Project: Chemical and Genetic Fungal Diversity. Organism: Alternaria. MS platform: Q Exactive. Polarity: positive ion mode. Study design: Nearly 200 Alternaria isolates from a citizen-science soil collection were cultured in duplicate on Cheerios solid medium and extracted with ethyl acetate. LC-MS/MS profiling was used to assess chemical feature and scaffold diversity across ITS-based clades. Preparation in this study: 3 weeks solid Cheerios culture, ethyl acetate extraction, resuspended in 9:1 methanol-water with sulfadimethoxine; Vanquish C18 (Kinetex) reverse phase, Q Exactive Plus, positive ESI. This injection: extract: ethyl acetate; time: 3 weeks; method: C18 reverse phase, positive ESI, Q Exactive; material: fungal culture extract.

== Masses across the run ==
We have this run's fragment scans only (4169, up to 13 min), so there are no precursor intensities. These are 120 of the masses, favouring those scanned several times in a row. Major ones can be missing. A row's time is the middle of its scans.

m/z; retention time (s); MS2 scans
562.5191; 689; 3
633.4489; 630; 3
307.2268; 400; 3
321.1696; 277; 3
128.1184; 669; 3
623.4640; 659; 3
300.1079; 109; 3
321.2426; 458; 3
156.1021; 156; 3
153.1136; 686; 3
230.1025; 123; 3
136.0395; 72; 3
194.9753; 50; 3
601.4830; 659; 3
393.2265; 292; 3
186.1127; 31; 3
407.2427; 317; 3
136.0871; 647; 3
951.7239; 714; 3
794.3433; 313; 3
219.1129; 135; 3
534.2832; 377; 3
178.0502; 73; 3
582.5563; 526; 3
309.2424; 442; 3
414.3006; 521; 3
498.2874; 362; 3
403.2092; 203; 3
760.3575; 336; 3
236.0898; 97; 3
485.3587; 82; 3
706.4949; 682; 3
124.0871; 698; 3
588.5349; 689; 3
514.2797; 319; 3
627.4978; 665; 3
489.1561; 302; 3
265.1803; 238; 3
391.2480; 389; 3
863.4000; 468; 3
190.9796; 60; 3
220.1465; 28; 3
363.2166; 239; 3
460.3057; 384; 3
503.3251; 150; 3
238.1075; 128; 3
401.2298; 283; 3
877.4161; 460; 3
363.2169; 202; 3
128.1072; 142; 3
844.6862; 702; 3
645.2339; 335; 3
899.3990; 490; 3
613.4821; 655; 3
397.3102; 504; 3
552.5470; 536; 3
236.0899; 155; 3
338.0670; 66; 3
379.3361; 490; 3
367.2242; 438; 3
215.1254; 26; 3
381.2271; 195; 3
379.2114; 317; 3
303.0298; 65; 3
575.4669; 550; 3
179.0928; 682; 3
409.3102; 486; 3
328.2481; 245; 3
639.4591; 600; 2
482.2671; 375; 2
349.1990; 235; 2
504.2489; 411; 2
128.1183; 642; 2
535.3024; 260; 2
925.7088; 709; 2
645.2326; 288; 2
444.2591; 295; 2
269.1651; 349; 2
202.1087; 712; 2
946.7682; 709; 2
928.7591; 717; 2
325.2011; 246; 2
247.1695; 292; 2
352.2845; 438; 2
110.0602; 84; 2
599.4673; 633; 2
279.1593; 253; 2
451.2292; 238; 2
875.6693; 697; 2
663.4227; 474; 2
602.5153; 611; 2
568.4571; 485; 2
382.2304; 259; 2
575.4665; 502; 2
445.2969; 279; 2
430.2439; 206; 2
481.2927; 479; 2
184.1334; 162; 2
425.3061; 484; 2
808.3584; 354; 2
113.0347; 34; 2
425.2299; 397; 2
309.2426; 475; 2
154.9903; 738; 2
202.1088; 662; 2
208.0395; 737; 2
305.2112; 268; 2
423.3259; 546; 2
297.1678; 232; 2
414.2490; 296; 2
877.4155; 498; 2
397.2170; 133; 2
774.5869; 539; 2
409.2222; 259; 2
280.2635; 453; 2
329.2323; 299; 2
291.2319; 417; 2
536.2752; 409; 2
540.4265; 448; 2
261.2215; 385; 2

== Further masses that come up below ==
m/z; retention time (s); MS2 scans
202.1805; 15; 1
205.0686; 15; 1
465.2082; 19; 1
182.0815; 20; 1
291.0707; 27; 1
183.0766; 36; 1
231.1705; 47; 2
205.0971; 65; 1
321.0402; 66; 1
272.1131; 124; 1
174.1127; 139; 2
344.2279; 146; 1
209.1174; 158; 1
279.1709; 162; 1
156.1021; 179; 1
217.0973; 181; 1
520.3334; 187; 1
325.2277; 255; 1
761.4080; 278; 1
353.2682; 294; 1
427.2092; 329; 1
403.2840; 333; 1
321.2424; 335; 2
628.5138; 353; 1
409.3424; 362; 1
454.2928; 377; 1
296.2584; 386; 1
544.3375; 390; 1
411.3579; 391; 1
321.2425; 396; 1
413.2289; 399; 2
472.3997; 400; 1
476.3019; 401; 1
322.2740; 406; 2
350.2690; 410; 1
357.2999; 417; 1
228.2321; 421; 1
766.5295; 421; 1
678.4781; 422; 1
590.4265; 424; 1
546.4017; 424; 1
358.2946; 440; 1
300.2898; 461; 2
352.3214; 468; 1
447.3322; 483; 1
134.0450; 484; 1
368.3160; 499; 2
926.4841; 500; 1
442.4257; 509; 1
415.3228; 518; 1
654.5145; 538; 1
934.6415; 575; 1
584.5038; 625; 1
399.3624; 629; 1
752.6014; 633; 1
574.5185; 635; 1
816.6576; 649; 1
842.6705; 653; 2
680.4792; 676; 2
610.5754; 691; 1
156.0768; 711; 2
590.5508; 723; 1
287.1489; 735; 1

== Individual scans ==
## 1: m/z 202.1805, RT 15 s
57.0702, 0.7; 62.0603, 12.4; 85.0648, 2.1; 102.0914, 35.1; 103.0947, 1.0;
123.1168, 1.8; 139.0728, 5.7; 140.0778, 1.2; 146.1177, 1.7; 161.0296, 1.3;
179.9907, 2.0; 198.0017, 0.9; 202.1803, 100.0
Likely 4-Hydroxy-1-(2-hydroxyethyl)-2,2,6,6-tetramethylpiperidine, CC1(C)CC(O)CC(C)(C)N1CCO (C11H23NO2, [M+H]+). Confidence 0.77.
Assigned peaks: m/z 62.0603 C2H8NO+; m/z 85.0648 C5H9O+; m/z 102.0914 C5H12NO+; m/z 123.1168 C9H15+; m/z 146.1177 C7H16NO2+ loss of C4H8; m/z 202.1803 precursor
Possible structures for C11H23NO2 [M+H]+ (probability): 4-Hydroxy-1-(2-hydroxyethyl)-2,2,6,6-tetramethylpiperidine, CC1(C)CC(O)CC(C)(C)N1CCO (0.77); 1-(2-hydroxyethyl)-2,2,5,6-tetramethylpiperidin-4-ol, CC1C(O)CC(C)(C)N(CCO)C1C (0.04); 1-(2-hydroxyethyl)-2,2,5,5-tetramethylpiperidin-4-ol, CC1(C)CN(CCO)C(C)(C)CC1O (0.04); other (0.15)

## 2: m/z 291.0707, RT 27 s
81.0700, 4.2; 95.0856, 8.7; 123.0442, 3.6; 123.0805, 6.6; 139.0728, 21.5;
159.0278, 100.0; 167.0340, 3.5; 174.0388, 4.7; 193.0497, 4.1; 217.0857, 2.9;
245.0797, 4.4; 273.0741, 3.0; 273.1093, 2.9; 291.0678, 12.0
Likely Inosine, O=c1nc[nH]c2c1ncn2C1OC(CO)C(O)C1O (C10H12N4O5, [M+Na]+). Another ion of the same compound would help confirm this. Confidence 0.73.
Assigned peaks: m/z 81.0700 C6H9+; m/z 95.0856 C7H11+; m/z 123.0805 C8H11O+; m/z 159.0278 C5H4N4NaO+; m/z 291.0678 precursor

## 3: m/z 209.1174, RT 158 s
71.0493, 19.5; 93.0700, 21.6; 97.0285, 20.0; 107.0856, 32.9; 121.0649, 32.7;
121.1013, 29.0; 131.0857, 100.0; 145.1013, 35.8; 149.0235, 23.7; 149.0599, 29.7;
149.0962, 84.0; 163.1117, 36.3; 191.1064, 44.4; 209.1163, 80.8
Tentatively 12-hydroxyjasmonic acid, O=C(O)CC1CCC(=O)C1CC=CCCO or a related isomer (C12H18O4, [M+H-H2O]+). Confidence 0.63.
Assigned peaks: m/z 71.0493 C4H7O+; m/z 93.0700 C7H9+; m/z 97.0285 C5H5O2+; m/z 107.0856 C8H11+; m/z 121.0649 C8H9O+ loss of C4H8O2; m/z 131.0857 C10H11+ loss of C2H6O3; m/z 145.1013 C11H13+ loss of CH2O2 + H2O; m/z 149.0599 C9H9O2+ loss of C3H8O; m/z 149.0962 C10H13O+ loss of C2H4O2; m/z 163.1117 C11H15O+ loss of CH2O2; m/z 191.1064 C12H15O2+ loss of H2O; m/z 209.1163 precursor
Possible structures for C12H18O4 [M+H-H2O]+ (probability): 12-hydroxyjasmonic acid, O=C(O)CC1CCC(=O)C1CC=CCCO (0.22); 4'-hydroxyjasmonic acid, CC(O)C=CCC1C(=O)CCC1CC(=O)O (0.06); other (0.72)

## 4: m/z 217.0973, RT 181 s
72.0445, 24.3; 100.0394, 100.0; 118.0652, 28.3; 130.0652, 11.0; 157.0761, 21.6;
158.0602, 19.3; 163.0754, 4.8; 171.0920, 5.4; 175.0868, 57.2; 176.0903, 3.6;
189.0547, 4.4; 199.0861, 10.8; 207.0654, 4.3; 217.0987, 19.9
Tentatively N-Acetyl-beta-oxotryptamine, CC(=O)NCC(=O)c1c[nH]c2ccccc12 (C12H12N2O2, [M+H]+). Confidence 0.70.
Assigned peaks: m/z 72.0445 C3H6NO+; m/z 100.0394 C4H6NO2+; m/z 118.0652 C8H8N+ loss of C4H5NO2; m/z 130.0652 C9H8N+ loss of C3H5NO2; m/z 157.0761 C10H9N2+ loss of C2H4O2; m/z 158.0602 C10H8NO+ loss of C2H5NO; m/z 163.0754 C10H11O2+ loss of C2H2N2; m/z 171.0920 C11H11N2+ loss of CH2O2; m/z 175.0868 C10H11N2O+ loss of C2H2O; m/z 199.0861 C12H11N2O+ loss of H2O; m/z 217.0987 precursor
Possible structures for C12H12N2O2 [M+H]+ (probability): N-Acetyl-beta-oxotryptamine, CC(=O)NCC(=O)c1c[nH]c2ccccc12 (0.70); N-[(1S)-1-(1H-indol-3-yl)-2-oxoethyl]acetamide, CC(=O)NC(C=O)c1c[nH]c2ccccc12 (0.04); other (0.26)

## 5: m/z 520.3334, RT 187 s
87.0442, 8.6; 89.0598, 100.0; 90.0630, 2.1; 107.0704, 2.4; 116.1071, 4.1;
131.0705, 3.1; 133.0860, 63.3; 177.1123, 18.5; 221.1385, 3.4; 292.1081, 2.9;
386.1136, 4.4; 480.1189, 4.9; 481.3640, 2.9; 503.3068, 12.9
Level 2: undecaethylene glycol | C22H46O12 | [M+NH4]+ | C(COCCOCCOCCOCCOCCOCCOCCO)OCCOCCOCCO.
Assigned peaks: m/z 87.0442 C4H7O2+; m/z 89.0598 C4H9O2+ (*CCOCCO); m/z 131.0705 C6H11O3+; m/z 133.0860 C6H13O3+ (*CCOCCOCCO); m/z 177.1123 C8H17O4+ (*CCOCCOCCOCCO); m/z 221.1385 C10H21O5+ (*CCOCCOCCOCCOCCO); m/z 503.3068 C22H47O12+ loss of NH3

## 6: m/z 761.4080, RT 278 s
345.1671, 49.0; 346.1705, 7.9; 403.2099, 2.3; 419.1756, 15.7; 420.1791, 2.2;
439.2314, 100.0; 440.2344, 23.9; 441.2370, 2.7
Tentatively CC1OC(OC2C(OC3CCC4(C)C(=CCC5C4CCC4(C)C5CC5OC6(CCC(CO)CO6)C(C)C54)C3)OC(CO)C(O)C2O)C(O)C(O)C1O or a related isomer (C39H62O13, [M+Na]+). Another ion of the same compound would help confirm this. Confidence 0.51.
Assigned peaks: m/z 345.1671 C18H26NaO5+; m/z 419.1756 C15H31O13+

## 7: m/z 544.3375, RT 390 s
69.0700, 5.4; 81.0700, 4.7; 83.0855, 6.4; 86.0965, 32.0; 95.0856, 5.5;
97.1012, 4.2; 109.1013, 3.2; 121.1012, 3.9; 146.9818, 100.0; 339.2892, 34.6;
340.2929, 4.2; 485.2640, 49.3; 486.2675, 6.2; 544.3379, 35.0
Lipid LPC 18:1 (C26H52NO7P, [M+Na]+); chains and positions are not fixed. Confidence 0.91.
Assigned peaks: m/z 69.0700 C5H9+; m/z 81.0700 C6H9+; m/z 83.0855 C6H11+; m/z 86.0965 C5H12N+; m/z 95.0856 C7H11+; m/z 97.1012 C7H13+; m/z 146.9818 C2H5NaO4P+; m/z 339.2892 C21H39O3+; m/z 485.2640 C23H43NaO7P+ loss of C3H9N; m/z 544.3379 precursor

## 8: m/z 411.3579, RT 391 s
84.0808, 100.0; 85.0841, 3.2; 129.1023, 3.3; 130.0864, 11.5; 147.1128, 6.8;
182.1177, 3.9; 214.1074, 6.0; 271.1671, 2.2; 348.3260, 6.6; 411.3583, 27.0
A weak lead: FA 18:1 amide of lysine, C24H46N2O3, [M+H]+. Confidence 0.60.
Assigned peaks: m/z 84.0808 C5H10N+; m/z 130.0864 C6H12NO2+; m/z 147.1128 C6H15N2O2+; m/z 348.3260 C23H42NO+ loss of CH5NO2; m/z 411.3583 precursor

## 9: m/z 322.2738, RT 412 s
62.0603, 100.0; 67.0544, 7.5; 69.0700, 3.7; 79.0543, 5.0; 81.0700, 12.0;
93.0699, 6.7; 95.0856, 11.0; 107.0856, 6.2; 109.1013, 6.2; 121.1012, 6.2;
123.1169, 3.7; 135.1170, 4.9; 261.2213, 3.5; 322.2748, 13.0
A weak lead: NAE 18:3, C20H35NO2, [M+H]+. Confidence 0.98.
Assigned peaks: m/z 62.0603 C2H8NO+; m/z 67.0544 C5H7+; m/z 79.0543 C6H7+; m/z 81.0700 C6H9+; m/z 93.0699 C7H9+; m/z 95.0856 C7H11+; m/z 107.0856 C8H11+; m/z 109.1013 C8H13+; m/z 135.1170 C10H15+; m/z 322.2748 precursor

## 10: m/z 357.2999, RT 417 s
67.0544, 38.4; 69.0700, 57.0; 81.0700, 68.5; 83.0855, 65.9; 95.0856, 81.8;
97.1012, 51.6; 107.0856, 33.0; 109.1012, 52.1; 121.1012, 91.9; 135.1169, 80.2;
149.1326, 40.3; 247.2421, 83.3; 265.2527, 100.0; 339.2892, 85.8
Lipid MG 18:1 (C21H40O4, [M+H]+), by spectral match.
Assigned peaks: m/z 67.0544 C5H7+; m/z 69.0700 C5H9+; m/z 81.0700 C6H9+; m/z 83.0855 C6H11+; m/z 95.0856 C7H11+; m/z 97.1012 C7H13+; m/z 107.0856 C8H11+; m/z 109.1012 C8H13+; m/z 135.1169 C10H15+; m/z 149.1326 C11H17+; m/z 247.2421 C18H31+; m/z 265.2527 C18H33O+ loss of C3H8O3; m/z 339.2892 C21H39O3+ loss of H2O

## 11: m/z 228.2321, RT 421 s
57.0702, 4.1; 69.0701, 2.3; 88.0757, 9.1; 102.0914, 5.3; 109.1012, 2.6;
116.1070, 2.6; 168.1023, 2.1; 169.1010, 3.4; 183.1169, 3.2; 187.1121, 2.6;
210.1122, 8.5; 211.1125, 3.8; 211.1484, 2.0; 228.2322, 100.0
Tentatively Tetradecanamide, CCCCCCCCCCCCCC(N)=O or a related isomer (C14H29NO, [M+H]+).

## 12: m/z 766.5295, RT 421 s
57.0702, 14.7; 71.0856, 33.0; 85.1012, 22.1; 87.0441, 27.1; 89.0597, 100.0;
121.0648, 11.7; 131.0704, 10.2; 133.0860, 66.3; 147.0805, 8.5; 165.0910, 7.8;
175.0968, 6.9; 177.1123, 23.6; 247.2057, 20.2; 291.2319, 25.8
Tentatively CCCCCCCCCc1ccc(OCCOCCOCCOCCOCCOCCOCCOCCOCCOCCOCCOCCO)cc1 or a related isomer (C39H72O13, [M+NH4]+). Confidence 0.52.
Assigned peaks: m/z 57.0702 C4H9+; m/z 71.0856 C5H11+; m/z 85.1012 C6H13+; m/z 87.0441 C4H7O2+; m/z 89.0597 C4H9O2+; m/z 121.0648 C8H9O+; m/z 131.0704 C6H11O3+; m/z 133.0860 C6H13O3+; m/z 147.0805 C10H11O+; m/z 165.0910 C10H13O2+; m/z 175.0968 C8H15O4+; m/z 177.1123 C8H17O4+; m/z 247.2057 C17H27O+; m/z 291.2319 C19H31O2+
Possible structures for C39H72O13 [M+NH4]+ (probability): CCCCCCCCCc1ccc(OCCOCCOCCOCCOCCOCCOCCOCCOCCOCCOCCOCCO)cc1 (0.33); CCCCCCC(C)(C)c1ccc(OCCOCCOCCOCCOCCOCCOCCOCCOCCOCCOCCOCCO)cc1 (0.04); other (0.63)

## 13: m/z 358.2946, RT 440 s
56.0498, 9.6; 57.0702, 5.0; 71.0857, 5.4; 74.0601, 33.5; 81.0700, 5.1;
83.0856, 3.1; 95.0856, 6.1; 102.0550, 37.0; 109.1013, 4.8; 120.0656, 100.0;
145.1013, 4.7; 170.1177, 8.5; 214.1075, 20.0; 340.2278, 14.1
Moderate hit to Thr-C16:0, CCCCCCCCCCCCCCCC(=O)NC(C(=O)O)C(C)O; C20H39NO4 as [M+H]+. The formula is firmer than the structure. The isomer CCCCCCCCCCCCCCCC(=O)NC(CCO)C(=O)O fits about as well.
Assigned peaks: m/z 56.0498 C3H6N+; m/z 57.0702 C4H9+; m/z 71.0857 C5H11+; m/z 74.0601 C3H8NO+; m/z 81.0700 C6H9+; m/z 83.0856 C6H11+; m/z 95.0856 C7H11+; m/z 102.0550 C4H8NO2+; m/z 109.1013 C8H13+; m/z 120.0656 C4H10NO3+

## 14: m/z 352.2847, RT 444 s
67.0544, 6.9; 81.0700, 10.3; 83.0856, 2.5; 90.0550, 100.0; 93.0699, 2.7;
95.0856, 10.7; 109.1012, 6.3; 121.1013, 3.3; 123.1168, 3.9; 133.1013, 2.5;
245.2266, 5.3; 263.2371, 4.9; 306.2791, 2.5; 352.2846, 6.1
C21H37NO3, seen as [M+H]+: FA 18:2 amide of alanine.
Assigned peaks: m/z 67.0544 C5H7+; m/z 81.0700 C6H9+; m/z 83.0856 C6H11+; m/z 90.0550 C3H8NO2+; m/z 93.0699 C7H9+; m/z 95.0856 C7H11+; m/z 109.1012 C8H13+; m/z 123.1168 C9H15+; m/z 133.1013 C10H13+; m/z 245.2266 C18H29+; m/z 263.2371 C18H31O+ loss of C3H7NO2; m/z 352.2846 precursor

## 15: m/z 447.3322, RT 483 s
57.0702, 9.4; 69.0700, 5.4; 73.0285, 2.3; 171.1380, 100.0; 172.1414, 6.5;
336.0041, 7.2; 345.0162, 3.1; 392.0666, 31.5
Tentatively Tetraethylene glycol di(2-ethylhexanoate), CCCCC(CC)C(=O)OCCOCCOCCOCCOC(=O)C(CC)CCCC or a related isomer (C24H46O7, [M+H]+). Confidence 0.68.
Assigned peaks: m/z 57.0702 C4H9+; m/z 69.0700 C5H9+; m/z 171.1380 C10H19O2+
Possible structures for C24H46O7 [M+H]+ (probability): Tetraethylene glycol di(2-ethylhexanoate), CCCCC(CC)C(=O)OCCOCCOCCOCCOC(=O)C(CC)CCCC (0.46); 2-[2-[2-(2-octanoyloxyethoxy)ethoxy]ethoxy]ethyl octanoate, CCCCCCCC(=O)OCCOCCOCCOCCOC(=O)CCCCCCC (0.06); CC(C)CCCCC(=O)OCCOCCOCCOCCOC(=O)CCCCC(C)C (0.03); other (0.45)

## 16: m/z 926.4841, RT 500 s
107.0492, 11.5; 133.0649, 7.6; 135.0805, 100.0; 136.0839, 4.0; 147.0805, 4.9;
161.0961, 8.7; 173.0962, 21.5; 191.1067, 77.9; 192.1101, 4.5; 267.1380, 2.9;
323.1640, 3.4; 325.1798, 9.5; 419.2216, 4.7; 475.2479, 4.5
Tentatively CC(C)(c1ccc(OCC(O)COc2ccc(C(C)(C)c3ccc(OCC4CO4)cc3)cc2)cc1)c1ccc(OCC(O)COc2ccc(C(C)(C)c3ccc(OCC4CO4)cc3)cc2)cc1 (C57H64O10, [M+NH4]+). Confidence 0.65. Likely class: Benzene and substituted derivatives.
Assigned peaks: m/z 107.0492 C7H7O+; m/z 133.0649 C9H9O+; m/z 135.0805 C9H11O+; m/z 147.0805 C10H11O+; m/z 161.0961 C11H13O+; m/z 173.0962 C12H13O+; m/z 191.1067 C12H15O2+; m/z 325.1798 C21H25O3+; m/z 419.2216 C27H31O4+; m/z 475.2479 C30H35O5+
Possible structures for C57H64O10 [M+NH4]+ (probability): CC(C)(c1ccc(OCC(O)COc2ccc(C(C)(C)c3ccc(OCC4CO4)cc3)cc2)cc1)c1ccc(OCC(O)COc2ccc(C(C)(C)c3ccc(OCC4CO4)cc3)cc2)cc1 (0.65); other (0.35)

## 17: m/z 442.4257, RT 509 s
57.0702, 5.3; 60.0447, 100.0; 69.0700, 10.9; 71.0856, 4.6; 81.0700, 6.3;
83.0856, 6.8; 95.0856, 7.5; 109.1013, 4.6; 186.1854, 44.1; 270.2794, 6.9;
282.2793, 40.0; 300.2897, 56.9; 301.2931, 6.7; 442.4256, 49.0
A weak lead: Cer 27:0;O2, C27H55NO3, [M+H]+. Confidence 0.51.
Assigned peaks: m/z 57.0702 C4H9+; m/z 60.0447 C2H6NO+; m/z 69.0700 C5H9+; m/z 71.0856 C5H11+; m/z 81.0700 C6H9+; m/z 83.0856 C6H11+; m/z 95.0856 C7H11+; m/z 109.1013 C8H13+; m/z 186.1854 C11H24NO+; m/z 270.2794 C17H36NO+; m/z 282.2793 C18H36NO+; m/z 300.2897 C18H38NO2+; m/z 442.4256 precursor

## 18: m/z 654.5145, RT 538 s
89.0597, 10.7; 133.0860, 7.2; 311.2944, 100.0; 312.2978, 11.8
Likely CCCCCCCCCCCCCCCCCC(=O)OCCOCCOCCOCCOCCOCCOCCOCCO or a close isomer (C34H68O10, [M+NH4]+). Confidence 0.74.
Assigned peaks: m/z 311.2944 C20H39O2+

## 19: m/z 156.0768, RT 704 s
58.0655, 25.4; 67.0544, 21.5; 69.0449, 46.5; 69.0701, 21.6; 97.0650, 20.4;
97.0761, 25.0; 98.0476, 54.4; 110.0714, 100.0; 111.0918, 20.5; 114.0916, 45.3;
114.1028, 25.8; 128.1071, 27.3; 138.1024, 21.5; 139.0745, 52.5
Likely histidine, NC(Cc1c[nH]cn1)C(=O)O (C6H9N3O2, [M+H]+). Confidence 0.73.
Assigned peaks: m/z 58.0655 C3H8N+ loss of C3H2N2O2; m/z 67.0544 C5H7+ loss of CH3N3O2; m/z 69.0449 C3H5N2+ loss of C3H5NO2; m/z 69.0701 C5H9+ loss of CHN3O2; m/z 97.0761 C5H9N2+ loss of CHNO2; m/z 110.0714 C5H8N3+ histidine immonium; m/z 139.0745 C6H9N3O+•
Possible structures for C6H9N3O2 [M+H]+ (probability): histidine, NC(Cc1c[nH]cn1)C(=O)O (0.73); other (0.27)

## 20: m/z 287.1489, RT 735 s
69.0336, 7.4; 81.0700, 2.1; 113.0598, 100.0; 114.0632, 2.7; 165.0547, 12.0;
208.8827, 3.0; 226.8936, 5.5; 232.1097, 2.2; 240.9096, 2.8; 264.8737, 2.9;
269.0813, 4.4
Tentatively C=C(C)C(=O)OCCOCCOCCOC(=O)C(=C)C (C14H22O6, [M+H]+). Confidence 0.68. Likely class: Carboxylic acids and derivatives.
Assigned peaks: m/z 69.0336 C4H5O+; m/z 113.0598 C6H9O2+
Possible structures for C14H22O6 [M+H]+ (probability): C=C(C)C(=O)OCCOCCOCCOC(=O)C(=C)C (0.68); other (0.32)

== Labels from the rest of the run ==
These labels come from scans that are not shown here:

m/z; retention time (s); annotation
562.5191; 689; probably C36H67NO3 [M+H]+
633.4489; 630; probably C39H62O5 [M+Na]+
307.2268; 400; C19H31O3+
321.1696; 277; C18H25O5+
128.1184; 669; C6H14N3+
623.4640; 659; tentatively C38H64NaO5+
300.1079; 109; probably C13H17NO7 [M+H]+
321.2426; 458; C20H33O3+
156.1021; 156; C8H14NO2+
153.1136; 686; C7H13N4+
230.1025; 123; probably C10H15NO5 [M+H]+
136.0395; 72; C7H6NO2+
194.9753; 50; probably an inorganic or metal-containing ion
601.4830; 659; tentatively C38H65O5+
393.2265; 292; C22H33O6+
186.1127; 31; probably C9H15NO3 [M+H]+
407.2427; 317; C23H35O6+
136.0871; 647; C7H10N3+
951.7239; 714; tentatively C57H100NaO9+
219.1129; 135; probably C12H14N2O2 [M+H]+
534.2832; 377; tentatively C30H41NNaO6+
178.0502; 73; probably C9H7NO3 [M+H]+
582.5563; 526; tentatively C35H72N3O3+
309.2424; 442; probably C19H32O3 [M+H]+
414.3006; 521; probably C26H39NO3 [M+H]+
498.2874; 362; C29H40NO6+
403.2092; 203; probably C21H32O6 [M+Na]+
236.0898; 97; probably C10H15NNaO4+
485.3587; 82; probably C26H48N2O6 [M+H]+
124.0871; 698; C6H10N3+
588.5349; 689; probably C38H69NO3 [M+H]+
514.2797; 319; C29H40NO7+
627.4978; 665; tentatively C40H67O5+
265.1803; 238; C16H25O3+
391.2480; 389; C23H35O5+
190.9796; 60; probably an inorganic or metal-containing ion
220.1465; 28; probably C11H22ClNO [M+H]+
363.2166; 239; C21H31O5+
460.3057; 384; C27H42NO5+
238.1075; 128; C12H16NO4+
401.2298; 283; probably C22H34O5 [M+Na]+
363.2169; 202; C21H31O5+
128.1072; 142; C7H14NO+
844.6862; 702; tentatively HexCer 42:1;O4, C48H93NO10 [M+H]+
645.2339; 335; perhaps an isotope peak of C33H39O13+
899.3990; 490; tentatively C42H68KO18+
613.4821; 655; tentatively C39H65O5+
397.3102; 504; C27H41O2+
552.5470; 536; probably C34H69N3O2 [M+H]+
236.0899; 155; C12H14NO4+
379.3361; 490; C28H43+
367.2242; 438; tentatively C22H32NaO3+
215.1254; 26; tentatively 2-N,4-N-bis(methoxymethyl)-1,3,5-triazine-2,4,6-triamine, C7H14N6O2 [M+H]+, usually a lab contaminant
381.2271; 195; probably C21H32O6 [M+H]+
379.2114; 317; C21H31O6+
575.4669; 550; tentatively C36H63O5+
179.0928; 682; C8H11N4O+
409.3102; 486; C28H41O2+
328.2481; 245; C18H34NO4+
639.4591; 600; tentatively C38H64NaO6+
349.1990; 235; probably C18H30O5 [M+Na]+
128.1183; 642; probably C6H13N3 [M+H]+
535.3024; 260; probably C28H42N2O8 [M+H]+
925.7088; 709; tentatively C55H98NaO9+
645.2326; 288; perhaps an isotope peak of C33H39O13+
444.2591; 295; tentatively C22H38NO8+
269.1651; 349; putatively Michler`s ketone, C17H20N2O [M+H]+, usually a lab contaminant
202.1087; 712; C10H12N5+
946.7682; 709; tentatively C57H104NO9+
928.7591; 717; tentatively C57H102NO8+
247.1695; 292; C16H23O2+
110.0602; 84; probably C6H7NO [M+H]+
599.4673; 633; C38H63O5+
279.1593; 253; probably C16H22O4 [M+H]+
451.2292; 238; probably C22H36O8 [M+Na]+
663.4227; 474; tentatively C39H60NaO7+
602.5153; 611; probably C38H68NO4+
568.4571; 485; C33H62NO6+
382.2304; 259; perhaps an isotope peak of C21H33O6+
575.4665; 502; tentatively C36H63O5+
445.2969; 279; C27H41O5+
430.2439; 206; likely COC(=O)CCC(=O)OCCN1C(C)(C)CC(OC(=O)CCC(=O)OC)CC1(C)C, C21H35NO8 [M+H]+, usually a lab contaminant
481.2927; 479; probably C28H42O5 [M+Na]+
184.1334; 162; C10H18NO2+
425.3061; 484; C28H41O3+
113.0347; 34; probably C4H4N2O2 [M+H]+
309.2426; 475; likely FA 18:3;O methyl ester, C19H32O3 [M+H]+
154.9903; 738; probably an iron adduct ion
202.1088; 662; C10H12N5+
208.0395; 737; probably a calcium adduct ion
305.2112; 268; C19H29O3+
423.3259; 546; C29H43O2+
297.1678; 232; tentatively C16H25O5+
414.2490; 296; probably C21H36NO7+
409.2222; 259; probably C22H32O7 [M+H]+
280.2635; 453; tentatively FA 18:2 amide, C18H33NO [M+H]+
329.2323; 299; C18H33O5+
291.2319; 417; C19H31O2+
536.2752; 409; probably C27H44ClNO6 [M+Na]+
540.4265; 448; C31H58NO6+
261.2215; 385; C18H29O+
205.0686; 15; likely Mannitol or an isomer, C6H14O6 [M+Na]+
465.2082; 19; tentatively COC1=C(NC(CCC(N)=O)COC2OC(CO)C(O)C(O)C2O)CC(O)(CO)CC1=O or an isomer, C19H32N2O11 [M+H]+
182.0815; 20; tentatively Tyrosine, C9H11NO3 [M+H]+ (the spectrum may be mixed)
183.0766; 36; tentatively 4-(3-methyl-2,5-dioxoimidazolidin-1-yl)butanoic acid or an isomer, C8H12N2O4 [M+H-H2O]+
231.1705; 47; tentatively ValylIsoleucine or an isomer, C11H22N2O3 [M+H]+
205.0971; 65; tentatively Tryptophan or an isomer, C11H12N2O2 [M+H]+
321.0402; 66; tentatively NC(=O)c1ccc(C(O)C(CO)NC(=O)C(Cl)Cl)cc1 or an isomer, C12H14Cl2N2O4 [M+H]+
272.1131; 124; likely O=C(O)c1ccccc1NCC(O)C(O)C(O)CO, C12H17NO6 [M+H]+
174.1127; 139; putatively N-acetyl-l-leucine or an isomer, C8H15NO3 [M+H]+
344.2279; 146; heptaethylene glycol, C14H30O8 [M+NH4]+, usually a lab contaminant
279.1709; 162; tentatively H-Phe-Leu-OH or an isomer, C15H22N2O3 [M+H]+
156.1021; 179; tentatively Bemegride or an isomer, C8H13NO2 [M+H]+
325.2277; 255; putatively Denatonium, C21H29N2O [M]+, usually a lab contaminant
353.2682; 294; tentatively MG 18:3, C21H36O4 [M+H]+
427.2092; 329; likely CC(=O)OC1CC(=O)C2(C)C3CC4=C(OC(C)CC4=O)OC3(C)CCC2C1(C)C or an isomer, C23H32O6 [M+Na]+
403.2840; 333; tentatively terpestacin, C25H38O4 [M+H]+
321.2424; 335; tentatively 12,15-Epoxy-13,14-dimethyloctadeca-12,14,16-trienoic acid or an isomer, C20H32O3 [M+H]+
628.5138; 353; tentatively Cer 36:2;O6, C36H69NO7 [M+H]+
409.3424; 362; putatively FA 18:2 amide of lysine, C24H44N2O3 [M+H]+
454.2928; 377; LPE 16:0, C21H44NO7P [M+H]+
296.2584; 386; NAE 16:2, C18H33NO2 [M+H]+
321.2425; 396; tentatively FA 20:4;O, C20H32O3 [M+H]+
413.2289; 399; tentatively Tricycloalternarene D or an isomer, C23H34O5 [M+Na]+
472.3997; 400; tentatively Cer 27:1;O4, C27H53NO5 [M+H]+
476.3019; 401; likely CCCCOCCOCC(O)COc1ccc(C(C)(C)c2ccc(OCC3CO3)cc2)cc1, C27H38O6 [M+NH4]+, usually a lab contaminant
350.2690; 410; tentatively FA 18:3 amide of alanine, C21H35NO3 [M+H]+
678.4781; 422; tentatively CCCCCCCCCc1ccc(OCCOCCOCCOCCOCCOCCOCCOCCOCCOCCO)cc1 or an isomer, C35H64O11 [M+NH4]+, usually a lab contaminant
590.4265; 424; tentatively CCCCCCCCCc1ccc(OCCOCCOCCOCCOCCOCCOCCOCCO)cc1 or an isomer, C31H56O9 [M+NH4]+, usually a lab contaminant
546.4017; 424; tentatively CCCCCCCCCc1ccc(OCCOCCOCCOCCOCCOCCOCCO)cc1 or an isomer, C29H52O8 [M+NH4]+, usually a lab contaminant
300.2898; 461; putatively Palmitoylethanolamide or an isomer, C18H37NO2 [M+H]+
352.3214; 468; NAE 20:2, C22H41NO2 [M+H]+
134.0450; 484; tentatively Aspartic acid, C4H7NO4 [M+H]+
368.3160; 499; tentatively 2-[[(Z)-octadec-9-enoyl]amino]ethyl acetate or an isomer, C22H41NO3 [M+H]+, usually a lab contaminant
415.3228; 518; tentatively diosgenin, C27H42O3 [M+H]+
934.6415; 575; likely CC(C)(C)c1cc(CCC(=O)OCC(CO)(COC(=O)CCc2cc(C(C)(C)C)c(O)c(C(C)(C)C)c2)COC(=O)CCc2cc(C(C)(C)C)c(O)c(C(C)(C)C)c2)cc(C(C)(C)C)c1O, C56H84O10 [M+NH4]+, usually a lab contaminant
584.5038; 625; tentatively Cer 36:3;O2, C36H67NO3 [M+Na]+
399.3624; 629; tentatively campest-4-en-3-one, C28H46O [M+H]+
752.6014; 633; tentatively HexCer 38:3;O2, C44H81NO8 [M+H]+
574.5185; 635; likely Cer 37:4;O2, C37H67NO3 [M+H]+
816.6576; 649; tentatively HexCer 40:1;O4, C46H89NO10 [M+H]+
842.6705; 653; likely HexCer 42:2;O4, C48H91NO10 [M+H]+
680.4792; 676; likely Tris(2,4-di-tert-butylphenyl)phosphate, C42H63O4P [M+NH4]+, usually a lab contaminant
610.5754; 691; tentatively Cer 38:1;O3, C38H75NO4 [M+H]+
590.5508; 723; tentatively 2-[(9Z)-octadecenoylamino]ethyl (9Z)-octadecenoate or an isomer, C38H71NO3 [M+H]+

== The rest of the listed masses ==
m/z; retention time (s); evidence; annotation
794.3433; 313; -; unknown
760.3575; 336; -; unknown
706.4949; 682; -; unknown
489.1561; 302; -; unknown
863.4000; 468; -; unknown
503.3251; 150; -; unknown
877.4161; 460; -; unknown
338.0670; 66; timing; probably [M+NH4]+ of the molecule that gives 321.0402 (tentatively NC(=O)c1ccc(C(O)C(CO)NC(=O)C(Cl)Cl)cc1 or an isomer)
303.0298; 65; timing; probably [M+H-H2O]+ of the molecule that gives 321.0402 (tentatively NC(=O)c1ccc(C(O)C(CO)NC(=O)C(Cl)Cl)cc1 or an isomer)
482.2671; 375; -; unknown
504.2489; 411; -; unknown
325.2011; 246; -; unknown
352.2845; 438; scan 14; putatively FA 18:2 amide of alanine, C21H37NO3 [M+H]+
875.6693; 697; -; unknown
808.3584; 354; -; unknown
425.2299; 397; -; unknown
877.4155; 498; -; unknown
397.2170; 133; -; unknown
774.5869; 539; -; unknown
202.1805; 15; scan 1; likely 4-Hydroxy-1-(2-hydroxyethyl)-2,2,6,6-tetramethylpiperidine, C11H23NO2 [M+H]+, usually a lab contaminant
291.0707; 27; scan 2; likely Inosine, C10H12N4O5 [M+Na]+
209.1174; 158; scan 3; tentatively 12-hydroxyjasmonic acid or an isomer, C12H18O4 [M+H-H2O]+
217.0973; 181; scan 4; tentatively N-Acetyl-beta-oxotryptamine, C12H12N2O2 [M+H]+
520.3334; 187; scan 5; putatively undecaethylene glycol, C22H46O12 [M+NH4]+, usually a lab contaminant
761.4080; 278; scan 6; tentatively CC1OC(OC2C(OC3CCC4(C)C(=CCC5C4CCC4(C)C5CC5OC6(CCC(CO)CO6)C(C)C54)C3)OC(CO)C(O)C2O)C(O)C(O)C1O or an isomer, C39H62O13 [M+Na]+
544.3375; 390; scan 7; LPC 18:1, C26H52NO7P [M+Na]+
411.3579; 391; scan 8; tentatively FA 18:1 amide of lysine, C24H46N2O3 [M+H]+
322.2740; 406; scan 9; tentatively NAE 18:3, C20H35NO2 [M+H]+
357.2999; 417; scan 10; putatively MG 18:1, C21H40O4 [M+H]+
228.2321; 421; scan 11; tentatively Tetradecanamide or an isomer, C14H29NO [M+H]+, usually a lab contaminant
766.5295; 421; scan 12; tentatively CCCCCCCCCc1ccc(OCCOCCOCCOCCOCCOCCOCCOCCOCCOCCOCCOCCO)cc1 or an isomer, C39H72O13 [M+NH4]+, usually a lab contaminant
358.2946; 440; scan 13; tentatively Thr-C16:0 or an isomer, C20H39NO4 [M+H]+
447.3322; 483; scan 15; tentatively Tetraethylene glycol di(2-ethylhexanoate) or an isomer, C24H46O7 [M+H]+, usually a lab contaminant
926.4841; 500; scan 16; tentatively CC(C)(c1ccc(OCC(O)COc2ccc(C(C)(C)c3ccc(OCC4CO4)cc3)cc2)cc1)c1ccc(OCC(O)COc2ccc(C(C)(C)c3ccc(OCC4CO4)cc3)cc2)cc1, C57H64O10 [M+NH4]+, usually a lab contaminant
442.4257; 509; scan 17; tentatively Cer 27:0;O2, C27H55NO3 [M+H]+
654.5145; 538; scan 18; likely CCCCCCCCCCCCCCCCCC(=O)OCCOCCOCCOCCOCCOCCOCCOCCO or an isomer, C34H68O10 [M+NH4]+, usually a lab contaminant
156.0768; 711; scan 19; likely histidine, C6H9N3O2 [M+H]+
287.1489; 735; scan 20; tentatively C=C(C)C(=O)OCCOCCOCCOC(=O)C(=C)C, C14H22O6 [M+H]+, usually a lab contaminant

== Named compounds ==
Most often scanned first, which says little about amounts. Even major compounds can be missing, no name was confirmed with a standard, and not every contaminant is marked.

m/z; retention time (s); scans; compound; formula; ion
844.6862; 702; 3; tentatively HexCer 42:1;O4; C48H93NO10; [M+H]+
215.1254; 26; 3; tentatively 2-N,4-N-bis(methoxymethyl)-1,3,5-triazine-2,4,6-triamine, usually a lab contaminant; C7H14N6O2; [M+H]+
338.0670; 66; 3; tentatively NC(=O)c1ccc(C(O)C(CO)NC(=O)C(Cl)Cl)cc1 or an isomer; C12H14Cl2N2O4; probably [M+NH4]+
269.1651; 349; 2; putatively Michler`s ketone, usually a lab contaminant; C17H20N2O; [M+H]+
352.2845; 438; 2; putatively FA 18:2 amide of alanine; C21H37NO3; [M+H]+
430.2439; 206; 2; likely COC(=O)CCC(=O)OCCN1C(C)(C)CC(OC(=O)CCC(=O)OC)CC1(C)C, usually a lab contaminant; C21H35NO8; [M+H]+
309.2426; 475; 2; likely FA 18:3;O methyl ester; C19H32O3; [M+H]+
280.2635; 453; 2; tentatively FA 18:2 amide; C18H33NO; [M+H]+
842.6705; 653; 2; likely HexCer 42:2;O4; C48H91NO10; [M+H]+
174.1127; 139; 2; putatively N-acetyl-l-leucine or an isomer; C8H15NO3; [M+H]+
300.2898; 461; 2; putatively Palmitoylethanolamide or an isomer; C18H37NO2; [M+H]+
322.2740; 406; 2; tentatively NAE 18:3; C20H35NO2; [M+H]+
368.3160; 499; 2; tentatively 2-[[(Z)-octadec-9-enoyl]amino]ethyl acetate or an isomer, usually a lab contaminant; C22H41NO3; [M+H]+
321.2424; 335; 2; tentatively 12,15-Epoxy-13,14-dimethyloctadeca-12,14,16-trienoic acid or an isomer; C20H32O3; [M+H]+
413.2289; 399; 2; tentatively Tricycloalternarene D or an isomer; C23H34O5; [M+Na]+
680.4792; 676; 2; likely Tris(2,4-di-tert-butylphenyl)phosphate, usually a lab contaminant; C42H63O4P; [M+NH4]+
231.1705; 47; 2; tentatively ValylIsoleucine or an isomer; C11H22N2O3; [M+H]+
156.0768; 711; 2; likely histidine; C6H9N3O2; [M+H]+
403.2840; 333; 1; tentatively terpestacin; C25H38O4; [M+H]+
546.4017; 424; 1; tentatively CCCCCCCCCc1ccc(OCCOCCOCCOCCOCCOCCOCCO)cc1 or an isomer, usually a lab contaminant; C29H52O8; [M+NH4]+
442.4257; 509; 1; tentatively Cer 27:0;O2; C27H55NO3; [M+H]+
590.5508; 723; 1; tentatively 2-[(9Z)-octadecenoylamino]ethyl (9Z)-octadecenoate or an isomer; C38H71NO3; [M+H]+
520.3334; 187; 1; putatively undecaethylene glycol, usually a lab contaminant; C22H46O12; [M+NH4]+
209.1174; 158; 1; tentatively 12-hydroxyjasmonic acid or an isomer; C12H18O4; [M+H-H2O]+
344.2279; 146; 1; heptaethylene glycol, usually a lab contaminant; C14H30O8; [M+NH4]+
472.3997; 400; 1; tentatively Cer 27:1;O4; C27H53NO5; [M+H]+
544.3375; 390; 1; LPC 18:1; C26H52NO7P; [M+Na]+
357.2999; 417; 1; putatively MG 18:1; C21H40O4; [M+H]+
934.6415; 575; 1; likely CC(C)(C)c1cc(CCC(=O)OCC(CO)(COC(=O)CCc2cc(C(C)(C)C)c(O)c(C(C)(C)C)c2)COC(=O)CCc2cc(C(C)(C)C)c(O)c(C(C)(C)C)c2)cc(C(C)(C)C)c1O, usually a lab contaminant; C56H84O10; [M+NH4]+
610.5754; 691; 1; tentatively Cer 38:1;O3; C38H75NO4; [M+H]+
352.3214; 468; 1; NAE 20:2; C22H41NO2; [M+H]+
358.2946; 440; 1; tentatively Thr-C16:0 or an isomer; C20H39NO4; [M+H]+
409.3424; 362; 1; putatively FA 18:2 amide of lysine; C24H44N2O3; [M+H]+
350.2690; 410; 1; tentatively FA 18:3 amide of alanine; C21H35NO3; [M+H]+
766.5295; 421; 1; tentatively CCCCCCCCCc1ccc(OCCOCCOCCOCCOCCOCCOCCOCCOCCOCCOCCOCCO)cc1 or an isomer, usually a lab contaminant; C39H72O13; [M+NH4]+
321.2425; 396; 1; tentatively FA 20:4;O; C20H32O3; [M+H]+
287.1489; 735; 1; tentatively C=C(C)C(=O)OCCOCCOCCOC(=O)C(=C)C, usually a lab contaminant; C14H22O6; [M+H]+
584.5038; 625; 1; tentatively Cer 36:3;O2; C36H67NO3; [M+Na]+
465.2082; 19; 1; tentatively COC1=C(NC(CCC(N)=O)COC2OC(CO)C(O)C(O)C2O)CC(O)(CO)CC1=O or an isomer; C19H32N2O11; [M+H]+
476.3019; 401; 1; likely CCCCOCCOCC(O)COc1ccc(C(C)(C)c2ccc(OCC3CO3)cc2)cc1, usually a lab contaminant; C27H38O6; [M+NH4]+
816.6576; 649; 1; tentatively HexCer 40:1;O4; C46H89NO10; [M+H]+
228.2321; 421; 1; tentatively Tetradecanamide or an isomer, usually a lab contaminant; C14H29NO; [M+H]+
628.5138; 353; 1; tentatively Cer 36:2;O6; C36H69NO7; [M+H]+
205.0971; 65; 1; tentatively Tryptophan or an isomer; C11H12N2O2; [M+H]+
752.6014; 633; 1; tentatively HexCer 38:3;O2; C44H81NO8; [M+H]+
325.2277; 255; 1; putatively Denatonium, usually a lab contaminant; C21H29N2O; [M]+
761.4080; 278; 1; tentatively CC1OC(OC2C(OC3CCC4(C)C(=CCC5C4CCC4(C)C5CC5OC6(CCC(CO)CO6)C(C)C54)C3)OC(CO)C(O)C2O)C(O)C(O)C1O or an isomer; C39H62O13; [M+Na]+
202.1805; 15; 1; likely 4-Hydroxy-1-(2-hydroxyethyl)-2,2,6,6-tetramethylpiperidine, usually a lab contaminant; C11H23NO2; [M+H]+
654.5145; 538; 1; likely CCCCCCCCCCCCCCCCCC(=O)OCCOCCOCCOCCOCCOCCOCCOCCO or an isomer, usually a lab contaminant; C34H68O10; [M+NH4]+
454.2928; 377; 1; LPE 16:0; C21H44NO7P; [M+H]+
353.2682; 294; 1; tentatively MG 18:3; C21H36O4; [M+H]+
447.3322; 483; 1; tentatively Tetraethylene glycol di(2-ethylhexanoate) or an isomer, usually a lab contaminant; C24H46O7; [M+H]+
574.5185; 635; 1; likely Cer 37:4;O2; C37H67NO3; [M+H]+
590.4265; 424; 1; tentatively CCCCCCCCCc1ccc(OCCOCCOCCOCCOCCOCCOCCOCCO)cc1 or an isomer, usually a lab contaminant; C31H56O9; [M+NH4]+
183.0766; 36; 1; tentatively 4-(3-methyl-2,5-dioxoimidazolidin-1-yl)butanoic acid or an isomer; C8H12N2O4; [M+H-H2O]+
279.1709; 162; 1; tentatively H-Phe-Leu-OH or an isomer; C15H22N2O3; [M+H]+
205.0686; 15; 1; likely Mannitol or an isomer; C6H14O6; [M+Na]+
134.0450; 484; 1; tentatively Aspartic acid; C4H7NO4; [M+H]+
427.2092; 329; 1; likely CC(=O)OC1CC(=O)C2(C)C3CC4=C(OC(C)CC4=O)OC3(C)CCC2C1(C)C or an isomer; C23H32O6; [M+Na]+
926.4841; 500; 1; tentatively CC(C)(c1ccc(OCC(O)COc2ccc(C(C)(C)c3ccc(OCC4CO4)cc3)cc2)cc1)c1ccc(OCC(O)COc2ccc(C(C)(C)c3ccc(OCC4CO4)cc3)cc2)cc1, usually a lab contaminant; C57H64O10; [M+NH4]+
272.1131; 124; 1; likely O=C(O)c1ccccc1NCC(O)C(O)C(O)CO; C12H17NO6; [M+H]+
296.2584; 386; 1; NAE 16:2; C18H33NO2; [M+H]+
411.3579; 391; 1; tentatively FA 18:1 amide of lysine; C24H46N2O3; [M+H]+
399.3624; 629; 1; tentatively campest-4-en-3-one; C28H46O; [M+H]+
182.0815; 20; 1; tentatively Tyrosine (the spectrum may be mixed); C9H11NO3; [M+H]+
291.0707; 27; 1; likely Inosine; C10H12N4O5; [M+Na]+
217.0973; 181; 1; tentatively N-Acetyl-beta-oxotryptamine; C12H12N2O2; [M+H]+
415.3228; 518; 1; tentatively diosgenin; C27H42O3; [M+H]+
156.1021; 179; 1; tentatively Bemegride or an isomer; C8H13NO2; [M+H]+
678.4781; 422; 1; tentatively CCCCCCCCCc1ccc(OCCOCCOCCOCCOCCOCCOCCOCCOCCOCCO)cc1 or an isomer, usually a lab contaminant; C35H64O11; [M+NH4]+